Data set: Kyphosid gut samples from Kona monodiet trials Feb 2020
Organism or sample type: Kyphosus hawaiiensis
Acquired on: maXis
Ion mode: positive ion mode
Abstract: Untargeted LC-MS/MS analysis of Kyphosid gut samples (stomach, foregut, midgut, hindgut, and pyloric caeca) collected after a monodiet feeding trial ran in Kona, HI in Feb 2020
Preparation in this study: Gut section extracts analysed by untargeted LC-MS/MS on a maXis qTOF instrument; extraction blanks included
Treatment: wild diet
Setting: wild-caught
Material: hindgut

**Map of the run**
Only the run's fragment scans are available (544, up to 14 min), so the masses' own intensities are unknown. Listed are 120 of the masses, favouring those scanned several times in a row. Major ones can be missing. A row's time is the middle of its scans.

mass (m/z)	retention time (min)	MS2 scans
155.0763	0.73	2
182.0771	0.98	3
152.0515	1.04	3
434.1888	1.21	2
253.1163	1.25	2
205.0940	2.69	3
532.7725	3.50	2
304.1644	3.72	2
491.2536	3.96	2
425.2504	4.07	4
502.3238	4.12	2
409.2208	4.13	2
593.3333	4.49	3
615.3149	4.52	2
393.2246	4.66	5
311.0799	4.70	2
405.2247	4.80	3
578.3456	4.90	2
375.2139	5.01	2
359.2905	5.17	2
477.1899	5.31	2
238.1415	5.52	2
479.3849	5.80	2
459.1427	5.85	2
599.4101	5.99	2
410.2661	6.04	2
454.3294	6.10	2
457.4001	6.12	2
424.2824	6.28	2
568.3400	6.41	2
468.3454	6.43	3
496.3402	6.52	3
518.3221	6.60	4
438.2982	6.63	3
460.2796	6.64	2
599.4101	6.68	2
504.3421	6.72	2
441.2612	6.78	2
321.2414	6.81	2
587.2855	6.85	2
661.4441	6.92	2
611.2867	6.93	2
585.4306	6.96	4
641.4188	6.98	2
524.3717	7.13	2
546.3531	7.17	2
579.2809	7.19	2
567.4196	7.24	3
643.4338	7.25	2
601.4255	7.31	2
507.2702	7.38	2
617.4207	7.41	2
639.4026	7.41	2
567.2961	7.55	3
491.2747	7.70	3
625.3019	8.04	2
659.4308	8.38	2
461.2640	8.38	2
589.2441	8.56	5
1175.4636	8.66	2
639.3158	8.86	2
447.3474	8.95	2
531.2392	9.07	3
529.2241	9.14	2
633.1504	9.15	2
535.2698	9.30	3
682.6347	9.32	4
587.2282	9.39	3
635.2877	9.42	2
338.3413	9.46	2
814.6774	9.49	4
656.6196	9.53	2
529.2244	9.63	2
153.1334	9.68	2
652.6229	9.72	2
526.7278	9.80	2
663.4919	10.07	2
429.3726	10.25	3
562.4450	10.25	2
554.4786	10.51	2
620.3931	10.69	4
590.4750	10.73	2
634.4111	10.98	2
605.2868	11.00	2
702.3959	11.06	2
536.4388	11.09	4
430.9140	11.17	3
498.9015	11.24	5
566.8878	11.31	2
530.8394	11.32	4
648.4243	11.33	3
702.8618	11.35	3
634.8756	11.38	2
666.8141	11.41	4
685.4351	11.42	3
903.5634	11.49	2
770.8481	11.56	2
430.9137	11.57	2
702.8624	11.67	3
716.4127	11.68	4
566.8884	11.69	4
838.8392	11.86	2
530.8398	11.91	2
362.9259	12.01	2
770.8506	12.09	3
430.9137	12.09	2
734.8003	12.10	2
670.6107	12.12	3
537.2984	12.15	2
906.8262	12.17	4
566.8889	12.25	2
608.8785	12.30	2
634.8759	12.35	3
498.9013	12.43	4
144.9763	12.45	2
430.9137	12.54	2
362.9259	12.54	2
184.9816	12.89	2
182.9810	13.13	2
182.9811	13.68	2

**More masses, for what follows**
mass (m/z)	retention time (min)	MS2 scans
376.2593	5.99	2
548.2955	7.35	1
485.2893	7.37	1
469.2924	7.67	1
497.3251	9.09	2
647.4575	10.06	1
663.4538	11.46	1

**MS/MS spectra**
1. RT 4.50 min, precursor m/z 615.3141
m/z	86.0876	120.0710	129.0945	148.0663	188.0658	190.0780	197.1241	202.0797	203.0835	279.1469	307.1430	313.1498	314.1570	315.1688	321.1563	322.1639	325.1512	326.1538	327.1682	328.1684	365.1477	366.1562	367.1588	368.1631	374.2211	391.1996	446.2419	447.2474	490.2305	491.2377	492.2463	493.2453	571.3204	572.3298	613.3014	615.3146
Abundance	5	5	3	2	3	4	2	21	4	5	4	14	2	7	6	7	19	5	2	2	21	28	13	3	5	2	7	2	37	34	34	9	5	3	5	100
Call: [M+Na]+ of C33H44N4O6; best candidate, uncertain: Urobilinogen, CCC1=C(C)C(Cc2[nH]c(Cc3[nH]c(CC4NC(=O)C(C)=C4CC)c(C)c3CCC(=O)O)c(CCC(=O)O)c2C)NC1=O. Confidence 0.59.
Chance of each structure for C33H44N4O6 [M+Na]+: Urobilinogen, CCC1=C(C)C(Cc2[nH]c(Cc3[nH]c(CC4NC(=O)C(C)=C4CC)c(C)c3CCC(=O)O)c(CCC(=O)O)c2C)NC1=O (0.59); CCC1=C(C)C(Cc2[nH]c(Cc3[nH]c(CC4NC(=O)C(CC)=C4C)c(C)c3CCC(=O)O)c(CCC(=O)O)c2C)NC1=O (0.05); something else (0.36)
Assigned peaks: m/z 615.3146 C33H44N4NaO6+ precursor; m/z 492.2463 C26H35N3NaO5+; m/z 491.2377 C26H34N3NaO5+•; m/z 490.2305 C26H33N3NaO5+; m/z 366.1562 C22H21N3NaO+; m/z 314.1570 C13H25NNaO6+; m/z 202.0797 C5H13N3NaO4+; m/z 197.1241 C5H17N4O4+; m/z 190.0780 C15H10+•

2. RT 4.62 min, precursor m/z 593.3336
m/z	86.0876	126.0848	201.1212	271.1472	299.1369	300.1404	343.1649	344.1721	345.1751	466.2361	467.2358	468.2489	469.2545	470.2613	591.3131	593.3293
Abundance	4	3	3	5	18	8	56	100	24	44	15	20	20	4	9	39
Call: Comes out with scan 1, and the two masses fit one molecule, C33H44N4O6, as [M+Na]+ there and [M+H]+ here. The ion is then C33H45N4O6+.
Chance of each structure for C33H44N4O6 [M+H]+: CCC1=C(C)C(=O)NC1CC1=NC(=Cc2[nH]c(CC3NC(=O)C(CC)C3C)c(C)c2CCC(=O)O)C(CCC(=O)O)=C1C (in silico) (0.12); CCC=C(C)C(Cc1[nH]c(C=C2N=C(CC3NC(=O)C(C)=C3CC)C(C)=C2CCC(=O)O)c(CCC(=O)O)c1C)NC=O (0.04); something else (0.84)
Assigned peaks: m/z 593.3293 C33H45N4O6+ precursor; m/z 468.2489 C26H34N3O5+; m/z 344.1721 C19H24N2O4+•; m/z 343.1649 C19H23N2O4+; m/z 299.1369 C14H21NO6+•; m/z 271.1472 C21H19+

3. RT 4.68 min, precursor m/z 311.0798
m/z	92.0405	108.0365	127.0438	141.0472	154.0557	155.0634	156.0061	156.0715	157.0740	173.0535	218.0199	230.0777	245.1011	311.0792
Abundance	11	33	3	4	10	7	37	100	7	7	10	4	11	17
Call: Likely Sulfadimethoxine, COc1cc(NS(=O)(=O)c2ccc(N)cc2)nc(OC)n1 or a close isomer (C12H14N4O4S, [M+H]+). Confidence 0.73.
Chance of each structure for C12H14N4O4S [M+H]+: Sulfadimethoxine, COc1cc(NS(=O)(=O)c2ccc(N)cc2)nc(OC)n1 (0.24); Sulfadoxine, COc1ncnc(NS(=O)(=O)c2ccc(N)cc2)c1OC (0.11); sulphamoprine, COc1cc(OC)nc(NS(=O)(=O)c2ccc(N)cc2)n1 (0.03); something else (0.62)
Assigned peaks: m/z 311.0792 C12H15N4O4S+ precursor; m/z 155.0634 C7H11N2S+; m/z 154.0557 C7H10N2S+•

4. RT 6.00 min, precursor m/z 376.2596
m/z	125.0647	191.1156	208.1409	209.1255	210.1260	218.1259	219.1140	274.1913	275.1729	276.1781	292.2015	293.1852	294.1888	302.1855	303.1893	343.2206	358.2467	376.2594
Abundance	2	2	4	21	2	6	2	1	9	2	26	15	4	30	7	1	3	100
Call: Likely CC(C)(C)C(=O)Nc1cc(NC(=O)C(C)(C)C)cc(NC(=O)C(C)(C)C)c1 (C21H33N3O3, [M+H]+). A better scan would help confirm this. Confidence 0.71.
Chance of each structure for C21H33N3O3 [M+H]+: CC(C)(C)C(=O)Nc1cc(NC(=O)C(C)(C)C)cc(NC(=O)C(C)(C)C)c1 (0.71); something else (0.29)
Assigned peaks: m/z 376.2594 C21H34N3O3+ precursor; m/z 302.1855 C17H24N3O2+; m/z 293.1852 C16H25N2O3+; m/z 292.2015 C16H26N3O2+ (piece *Nc1cc(NC(=O)C(C)(C)C)cc(NC(=O)C(C)(C)C)c1); m/z 274.1913 C16H24N3O+; m/z 219.1140 C12H15N2O2+

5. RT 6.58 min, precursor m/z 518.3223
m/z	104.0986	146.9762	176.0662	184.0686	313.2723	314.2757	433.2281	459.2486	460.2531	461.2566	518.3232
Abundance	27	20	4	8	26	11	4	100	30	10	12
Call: Tentatively the lipid LPC 16:0 (C24H50NO7P, [M+Na]+). Confidence 0.59.
Assigned peaks: m/z 518.3232 C24H50NNaO7P+ precursor; m/z 459.2486 C21H41NaO7P+; m/z 313.2723 C19H37O3+

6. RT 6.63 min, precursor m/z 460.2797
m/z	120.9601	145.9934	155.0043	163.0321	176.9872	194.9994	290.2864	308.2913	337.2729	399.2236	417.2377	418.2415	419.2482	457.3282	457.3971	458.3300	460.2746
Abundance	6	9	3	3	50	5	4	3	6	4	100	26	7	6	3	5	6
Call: Tentatively the lipid LPE O-16:1 (C21H44NO6P, [M+Na]+). A better scan would help confirm this. Confidence 0.60.
Assigned peaks: m/z 460.2746 C21H44NNaO6P+ precursor; m/z 417.2377 C19H39NaO6P+; m/z 337.2729 C19H38NaO3+

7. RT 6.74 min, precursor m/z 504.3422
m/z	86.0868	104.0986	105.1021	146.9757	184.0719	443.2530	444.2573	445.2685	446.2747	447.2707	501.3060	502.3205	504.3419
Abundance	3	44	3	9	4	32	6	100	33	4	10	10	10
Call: Tentatively the lipid LPC O-16:0 (C24H52NO6P, [M+Na]+).

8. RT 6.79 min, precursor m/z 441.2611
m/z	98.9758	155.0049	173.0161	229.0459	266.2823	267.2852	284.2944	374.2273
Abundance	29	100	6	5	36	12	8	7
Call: Tentatively the lipid LPG O-14:1 (C20H41O8P, [M+H]+). A better scan would help confirm this. Confidence 0.60.

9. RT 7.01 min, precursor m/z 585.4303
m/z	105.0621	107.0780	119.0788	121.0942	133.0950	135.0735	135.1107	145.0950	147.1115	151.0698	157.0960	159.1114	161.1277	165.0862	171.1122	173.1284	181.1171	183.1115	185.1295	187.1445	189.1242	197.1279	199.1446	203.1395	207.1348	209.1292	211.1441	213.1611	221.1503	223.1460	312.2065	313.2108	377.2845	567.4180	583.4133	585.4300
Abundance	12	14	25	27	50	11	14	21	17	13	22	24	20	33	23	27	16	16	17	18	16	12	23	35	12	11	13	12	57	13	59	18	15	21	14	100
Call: Ion C40H57O3+, likely [M+H]+ of C40H56O3; structure open. Much of the strong signal is not assigned to this ion.

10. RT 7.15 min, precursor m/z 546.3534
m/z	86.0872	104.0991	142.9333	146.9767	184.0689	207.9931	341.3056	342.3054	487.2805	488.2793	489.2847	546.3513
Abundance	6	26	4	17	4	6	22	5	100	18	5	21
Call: Tentatively the lipid LPC 18:0 (C26H54NO7P, [M+Na]+). Confidence 0.69.
Assigned peaks: m/z 546.3513 C26H54NNaO7P+ precursor; m/z 487.2805 C23H45NaO7P+; m/z 341.3056 C21H41O3+

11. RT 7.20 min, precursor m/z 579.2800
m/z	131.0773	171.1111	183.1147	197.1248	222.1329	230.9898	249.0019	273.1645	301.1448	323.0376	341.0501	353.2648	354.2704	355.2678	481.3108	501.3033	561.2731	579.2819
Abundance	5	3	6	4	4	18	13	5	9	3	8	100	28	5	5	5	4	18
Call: Likely the lipid SQMG 16:0 (C25H48O11S, [M+Na]+). Confidence 0.73.
Assigned peaks: m/z 579.2819 C25H48NaO11S+ precursor; m/z 501.3033 C24H46NaO9+; m/z 353.2648 C19H38NaO4+; m/z 341.0501 C9H18NaO10S+

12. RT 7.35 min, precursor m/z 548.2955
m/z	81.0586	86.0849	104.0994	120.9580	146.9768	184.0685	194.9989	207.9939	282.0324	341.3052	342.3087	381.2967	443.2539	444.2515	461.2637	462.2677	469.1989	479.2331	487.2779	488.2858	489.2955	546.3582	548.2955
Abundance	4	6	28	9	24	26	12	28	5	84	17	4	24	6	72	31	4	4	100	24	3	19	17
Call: Tentatively the lipid LPS 18:0 (C24H48NO9P, [M+Na]+). Confidence 0.63.
Assigned peaks: m/z 548.2955 C24H48NNaO9P+ precursor; m/z 487.2779 C23H45NaO7P+; m/z 461.2637 C21H43NaO7P+; m/z 444.2515 C22H39NO6P+; m/z 341.3052 C21H41O3+

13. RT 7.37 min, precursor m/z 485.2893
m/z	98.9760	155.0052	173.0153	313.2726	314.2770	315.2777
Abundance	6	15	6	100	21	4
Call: Tentatively the lipid LPG 16:0 (C22H45O9P, [M+H]+). Another ion of the same compound would help confirm this. Confidence 0.60.
Assigned peaks: m/z 313.2726 C19H37O3+

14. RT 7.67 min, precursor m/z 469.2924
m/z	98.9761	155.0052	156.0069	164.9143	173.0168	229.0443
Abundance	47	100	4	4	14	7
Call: Tentatively the lipid LPG O-16:1 (C22H45O8P, [M+H]+). A better scan would help confirm this. Confidence 0.64.

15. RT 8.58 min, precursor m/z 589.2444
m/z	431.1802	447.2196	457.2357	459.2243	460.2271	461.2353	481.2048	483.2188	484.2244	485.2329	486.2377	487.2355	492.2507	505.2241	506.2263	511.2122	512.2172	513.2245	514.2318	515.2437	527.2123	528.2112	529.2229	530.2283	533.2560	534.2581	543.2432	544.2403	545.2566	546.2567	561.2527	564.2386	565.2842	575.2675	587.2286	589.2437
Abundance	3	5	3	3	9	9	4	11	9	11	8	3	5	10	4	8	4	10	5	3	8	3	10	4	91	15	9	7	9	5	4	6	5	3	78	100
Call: Ion C35H33N4O5+, likely [M+H]+ of C35H32N4O5; structure open. Confidence 0.92.
Chance of each structure for C35H32N4O5 [M+H]+: C=Cc1c(C)c2cc3nc(c4c5[nH]c(cc6nc(cc1[nH]2)C(C)=C6CC)c(C)c5C(=O)C4C(=O)OC)C(C=CC(=O)O)=C3C (0.39); something else (0.61)
Assigned peaks: m/z 589.2437 C35H33N4O5+ precursor; m/z 561.2527 C34H33N4O4+; m/z 545.2566 C34H33N4O3+; m/z 533.2560 C33H33N4O3+; m/z 529.2229 C33H29N4O3+; m/z 512.2172 C30H30N3O5+; m/z 511.2122 C33H27N4O2+; m/z 505.2241 C31H29N4O3+; m/z 484.2244 C29H30N3O4+; m/z 481.2048 C32H25N4O+; m/z 460.2271 C32H30NO2+

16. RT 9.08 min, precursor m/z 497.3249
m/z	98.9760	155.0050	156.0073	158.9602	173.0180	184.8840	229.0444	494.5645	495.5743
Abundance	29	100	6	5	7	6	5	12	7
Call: Likely the lipid LPG O-18:1 (C24H49O8P, [M+H]+). A better scan would help confirm this. Confidence 0.81.

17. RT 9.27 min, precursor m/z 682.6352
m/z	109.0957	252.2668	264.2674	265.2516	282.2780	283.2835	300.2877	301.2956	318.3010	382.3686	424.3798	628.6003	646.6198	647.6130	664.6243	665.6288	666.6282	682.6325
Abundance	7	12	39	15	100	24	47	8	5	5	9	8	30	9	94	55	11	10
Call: Tentatively the lipid Cer 42:1;O4 (C42H83NO5, [M+H]+). Confidence 0.52.
Assigned peaks: m/z 682.6325 C42H84NO5+ precursor; m/z 664.6243 C42H82NO4+; m/z 424.3798 C26H50NO3+; m/z 382.3686 C24H48NO2+; m/z 318.3010 C18H40NO3+; m/z 282.2780 C18H36NO+; m/z 265.2516 C18H33O+; m/z 264.2674 C18H34N+

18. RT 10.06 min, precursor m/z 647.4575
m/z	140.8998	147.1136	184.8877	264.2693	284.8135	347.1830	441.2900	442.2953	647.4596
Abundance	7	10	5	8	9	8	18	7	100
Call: [M+H]+ of C42H63O3P; best candidate, uncertain: Irgafos 168, CC(C)(C)c1ccc(OP(Oc2ccc(C(C)(C)C)cc2C(C)(C)C)Oc2ccc(C(C)(C)C)cc2C(C)(C)C)c(C(C)(C)C)c1.

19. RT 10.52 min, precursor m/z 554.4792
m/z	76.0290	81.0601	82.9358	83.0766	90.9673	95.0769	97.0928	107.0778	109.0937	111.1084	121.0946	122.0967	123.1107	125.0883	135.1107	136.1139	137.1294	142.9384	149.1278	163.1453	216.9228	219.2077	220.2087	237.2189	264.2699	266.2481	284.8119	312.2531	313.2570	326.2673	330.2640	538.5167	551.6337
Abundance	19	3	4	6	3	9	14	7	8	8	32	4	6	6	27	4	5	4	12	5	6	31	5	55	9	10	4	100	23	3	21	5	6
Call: [M+H]+ of C33H63NO5; a weak lead is CCCCCCCCCCCCCCC(CC(=O)NCC(=O)O)OC(=O)CCCCCCCCCCC(C)C or something close to it.

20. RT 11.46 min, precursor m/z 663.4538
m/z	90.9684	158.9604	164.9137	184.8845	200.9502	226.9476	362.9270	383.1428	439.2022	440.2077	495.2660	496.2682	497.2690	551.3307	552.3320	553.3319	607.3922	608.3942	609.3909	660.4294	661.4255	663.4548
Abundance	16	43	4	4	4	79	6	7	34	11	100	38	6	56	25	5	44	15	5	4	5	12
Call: [M+H]+ of C42H63O4P; best candidate, uncertain: Tris(2,4-di-tert-butylphenyl)phosphate, CC(C)(C)c1ccc(OP(=O)(Oc2ccc(C(C)(C)C)cc2C(C)(C)C)Oc2ccc(C(C)(C)C)cc2C(C)(C)C)c(C(C)(C)C)c1. Confidence 0.61. Likely class: Organic phosphoric acids and derivatives.
Chance of each structure for C42H63O4P [M+H]+: Tris(2,4-di-tert-butylphenyl)phosphate, CC(C)(C)c1ccc(OP(=O)(Oc2ccc(C(C)(C)C)cc2C(C)(C)C)Oc2ccc(C(C)(C)C)cc2C(C)(C)C)c(C(C)(C)C)c1 (0.61); tris(3,5-ditert-butylphenyl) phosphate, CC(C)(C)c1cc(OP(=O)(Oc2cc(C(C)(C)C)cc(C(C)(C)C)c2)Oc2cc(C(C)(C)C)cc(C(C)(C)C)c2)cc(C(C)(C)C)c1 (0.04); something else (0.35)
Assigned peaks: m/z 663.4548 C42H64O4P+ precursor; m/z 607.3922 C38H56O4P+; m/z 551.3307 C34H48O4P+; m/z 495.2660 C30H40O4P+; m/z 439.2022 C26H32O4P+; m/z 383.1428 C22H24O4P+

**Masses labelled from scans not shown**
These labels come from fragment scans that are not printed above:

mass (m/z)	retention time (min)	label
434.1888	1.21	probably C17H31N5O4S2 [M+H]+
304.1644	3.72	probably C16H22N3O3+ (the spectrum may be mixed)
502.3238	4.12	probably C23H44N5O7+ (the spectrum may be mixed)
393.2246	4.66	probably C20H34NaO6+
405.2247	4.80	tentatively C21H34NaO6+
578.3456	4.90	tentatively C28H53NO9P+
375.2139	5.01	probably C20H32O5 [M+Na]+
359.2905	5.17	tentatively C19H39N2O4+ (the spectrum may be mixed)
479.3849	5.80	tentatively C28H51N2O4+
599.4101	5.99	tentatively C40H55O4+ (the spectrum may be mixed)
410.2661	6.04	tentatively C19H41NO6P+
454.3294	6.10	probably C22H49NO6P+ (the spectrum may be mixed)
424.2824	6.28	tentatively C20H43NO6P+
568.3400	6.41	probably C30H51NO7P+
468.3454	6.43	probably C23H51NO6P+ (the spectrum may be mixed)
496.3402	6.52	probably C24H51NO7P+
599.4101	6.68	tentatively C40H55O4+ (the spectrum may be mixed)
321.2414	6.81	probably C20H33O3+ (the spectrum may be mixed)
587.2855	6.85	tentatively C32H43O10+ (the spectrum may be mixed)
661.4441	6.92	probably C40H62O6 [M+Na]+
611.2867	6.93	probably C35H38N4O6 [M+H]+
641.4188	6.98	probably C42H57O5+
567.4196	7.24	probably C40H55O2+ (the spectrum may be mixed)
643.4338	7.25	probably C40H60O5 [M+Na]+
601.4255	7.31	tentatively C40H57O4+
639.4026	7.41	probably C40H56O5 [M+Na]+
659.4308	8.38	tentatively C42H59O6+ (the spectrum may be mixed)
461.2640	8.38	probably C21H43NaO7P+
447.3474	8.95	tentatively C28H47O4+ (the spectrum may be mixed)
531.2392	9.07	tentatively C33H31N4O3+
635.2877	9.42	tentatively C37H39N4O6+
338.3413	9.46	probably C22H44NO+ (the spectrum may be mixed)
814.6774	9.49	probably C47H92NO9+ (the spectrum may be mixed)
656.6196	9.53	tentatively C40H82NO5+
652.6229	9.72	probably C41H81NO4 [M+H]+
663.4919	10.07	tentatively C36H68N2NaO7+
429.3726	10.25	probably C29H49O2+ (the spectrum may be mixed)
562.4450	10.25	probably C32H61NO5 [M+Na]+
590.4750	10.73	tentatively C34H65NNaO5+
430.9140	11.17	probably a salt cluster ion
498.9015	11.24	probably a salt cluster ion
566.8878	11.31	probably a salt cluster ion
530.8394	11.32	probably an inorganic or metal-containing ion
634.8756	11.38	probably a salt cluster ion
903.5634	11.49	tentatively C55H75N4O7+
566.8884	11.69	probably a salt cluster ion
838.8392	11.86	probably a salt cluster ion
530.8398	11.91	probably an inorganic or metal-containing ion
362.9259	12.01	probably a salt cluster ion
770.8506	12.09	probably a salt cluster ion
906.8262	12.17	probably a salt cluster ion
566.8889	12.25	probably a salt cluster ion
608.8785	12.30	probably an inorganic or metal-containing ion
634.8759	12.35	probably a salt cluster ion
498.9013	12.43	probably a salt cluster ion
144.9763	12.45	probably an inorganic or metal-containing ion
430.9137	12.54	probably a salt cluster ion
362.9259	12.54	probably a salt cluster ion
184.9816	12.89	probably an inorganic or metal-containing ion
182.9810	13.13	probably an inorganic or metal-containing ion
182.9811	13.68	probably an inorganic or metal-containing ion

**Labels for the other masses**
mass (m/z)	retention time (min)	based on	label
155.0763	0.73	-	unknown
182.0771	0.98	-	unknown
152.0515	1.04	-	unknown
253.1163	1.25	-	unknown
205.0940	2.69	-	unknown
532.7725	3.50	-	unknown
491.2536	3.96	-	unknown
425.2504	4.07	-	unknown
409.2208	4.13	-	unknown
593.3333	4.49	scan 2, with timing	probably [M+H]+ of the molecule that gives 615.3149 (tentatively Urobilinogen)
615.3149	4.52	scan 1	tentatively Urobilinogen, C33H44N4O6 [M+Na]+
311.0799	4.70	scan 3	likely Sulfadimethoxine or an isomer, C12H14N4O4S [M+H]+, often an added standard
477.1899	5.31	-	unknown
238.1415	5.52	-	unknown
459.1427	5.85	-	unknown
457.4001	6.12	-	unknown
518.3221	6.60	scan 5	tentatively LPC 16:0, C24H50NO7P [M+Na]+
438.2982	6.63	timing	probably [M+H]+ of the molecule that gives 460.2796 (tentatively LPE O-16:1)
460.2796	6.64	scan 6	tentatively LPE O-16:1, C21H44NO6P [M+Na]+
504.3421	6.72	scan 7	tentatively LPC O-16:0, C24H52NO6P [M+Na]+
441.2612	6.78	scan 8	tentatively LPG O-14:1, C20H41O8P [M+H]+
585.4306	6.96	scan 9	probably C40H56O3 [M+H]+ (the spectrum may be mixed)
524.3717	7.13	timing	probably [M+H]+ of the molecule that gives 546.3531 (tentatively LPC 18:0)
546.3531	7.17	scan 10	tentatively LPC 18:0, C26H54NO7P [M+Na]+
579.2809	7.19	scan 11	likely SQMG 16:0, C25H48O11S [M+Na]+
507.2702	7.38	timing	probably [M+Na]+ of the molecule that gives 485.2893 (tentatively LPG 16:0)
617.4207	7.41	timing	probably [M+H]+ of the molecule that gives 639.4026 (C40H56O5)
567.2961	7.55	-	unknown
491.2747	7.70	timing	probably [M+Na]+ of the molecule that gives 469.2924 (tentatively LPG O-16:1)
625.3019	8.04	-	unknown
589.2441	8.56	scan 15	probably C35H32N4O5 [M+H]+
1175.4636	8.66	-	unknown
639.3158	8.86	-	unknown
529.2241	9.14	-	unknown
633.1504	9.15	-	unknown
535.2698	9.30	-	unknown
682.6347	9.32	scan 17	tentatively Cer 42:1;O4, C42H83NO5 [M+H]+
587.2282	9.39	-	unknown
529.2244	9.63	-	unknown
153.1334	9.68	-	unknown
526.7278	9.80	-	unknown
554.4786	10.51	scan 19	tentatively CCCCCCCCCCCCCCC(CC(=O)NCC(=O)O)OC(=O)CCCCCCCCCCC(C)C or an isomer, C33H63NO5 [M+H]+
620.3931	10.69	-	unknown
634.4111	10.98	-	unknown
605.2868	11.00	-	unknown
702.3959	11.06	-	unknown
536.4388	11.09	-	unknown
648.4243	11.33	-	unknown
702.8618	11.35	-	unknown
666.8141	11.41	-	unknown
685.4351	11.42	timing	probably [M+Na]+ of the molecule that gives 663.4538 (tentatively Tris(2,4-di-tert-butylphenyl)phosphate), usually a lab contaminant
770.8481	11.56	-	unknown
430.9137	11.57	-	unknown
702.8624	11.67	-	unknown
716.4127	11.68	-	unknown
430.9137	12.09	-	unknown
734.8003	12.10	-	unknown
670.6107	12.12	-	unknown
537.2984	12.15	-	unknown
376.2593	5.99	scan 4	likely CC(C)(C)C(=O)Nc1cc(NC(=O)C(C)(C)C)cc(NC(=O)C(C)(C)C)c1, C21H33N3O3 [M+H]+, usually a lab contaminant
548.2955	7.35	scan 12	tentatively LPS 18:0, C24H48NO9P [M+Na]+
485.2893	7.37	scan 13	tentatively LPG 16:0, C22H45O9P [M+H]+
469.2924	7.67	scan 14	tentatively LPG O-16:1, C22H45O8P [M+H]+
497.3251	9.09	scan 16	likely LPG O-18:1, C24H49O8P [M+H]+
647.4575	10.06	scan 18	tentatively Irgafos 168, C42H63O3P [M+H]+, usually a lab contaminant
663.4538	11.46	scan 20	tentatively Tris(2,4-di-tert-butylphenyl)phosphate, C42H63O4P [M+H]+, usually a lab contaminant

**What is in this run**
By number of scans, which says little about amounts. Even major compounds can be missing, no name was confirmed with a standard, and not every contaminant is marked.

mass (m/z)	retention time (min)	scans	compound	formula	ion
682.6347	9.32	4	tentatively Cer 42:1;O4	C42H83NO5	[M+H]+
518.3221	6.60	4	tentatively LPC 16:0	C24H50NO7P	[M+Na]+
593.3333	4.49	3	tentatively Urobilinogen	C33H44N4O6	probably [M+H]+
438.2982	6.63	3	tentatively LPE O-16:1	C21H44NO6P	probably [M+H]+
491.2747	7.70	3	tentatively LPG O-16:1	C22H45O8P	probably [M+Na]+
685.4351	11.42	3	tentatively Tris(2,4-di-tert-butylphenyl)phosphate, usually a lab contaminant	C42H63O4P	probably [M+Na]+
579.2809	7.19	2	likely SQMG 16:0	C25H48O11S	[M+Na]+
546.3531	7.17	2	tentatively LPC 18:0	C26H54NO7P	[M+Na]+
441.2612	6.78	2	tentatively LPG O-14:1	C20H41O8P	[M+H]+
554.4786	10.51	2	tentatively CCCCCCCCCCCCCCC(CC(=O)NCC(=O)O)OC(=O)CCCCCCCCCCC(C)C or an isomer	C33H63NO5	[M+H]+
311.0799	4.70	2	likely Sulfadimethoxine or an isomer, often an added standard	C12H14N4O4S	[M+H]+
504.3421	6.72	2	tentatively LPC O-16:0	C24H52NO6P	[M+Na]+
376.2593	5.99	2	likely CC(C)(C)C(=O)Nc1cc(NC(=O)C(C)(C)C)cc(NC(=O)C(C)(C)C)c1, usually a lab contaminant	C21H33N3O3	[M+H]+
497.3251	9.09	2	likely LPG O-18:1	C24H49O8P	[M+H]+
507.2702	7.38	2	tentatively LPG 16:0	C22H45O9P	probably [M+Na]+
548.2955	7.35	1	tentatively LPS 18:0	C24H48NO9P	[M+Na]+
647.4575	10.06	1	tentatively Irgafos 168, usually a lab contaminant	C42H63O3P	[M+H]+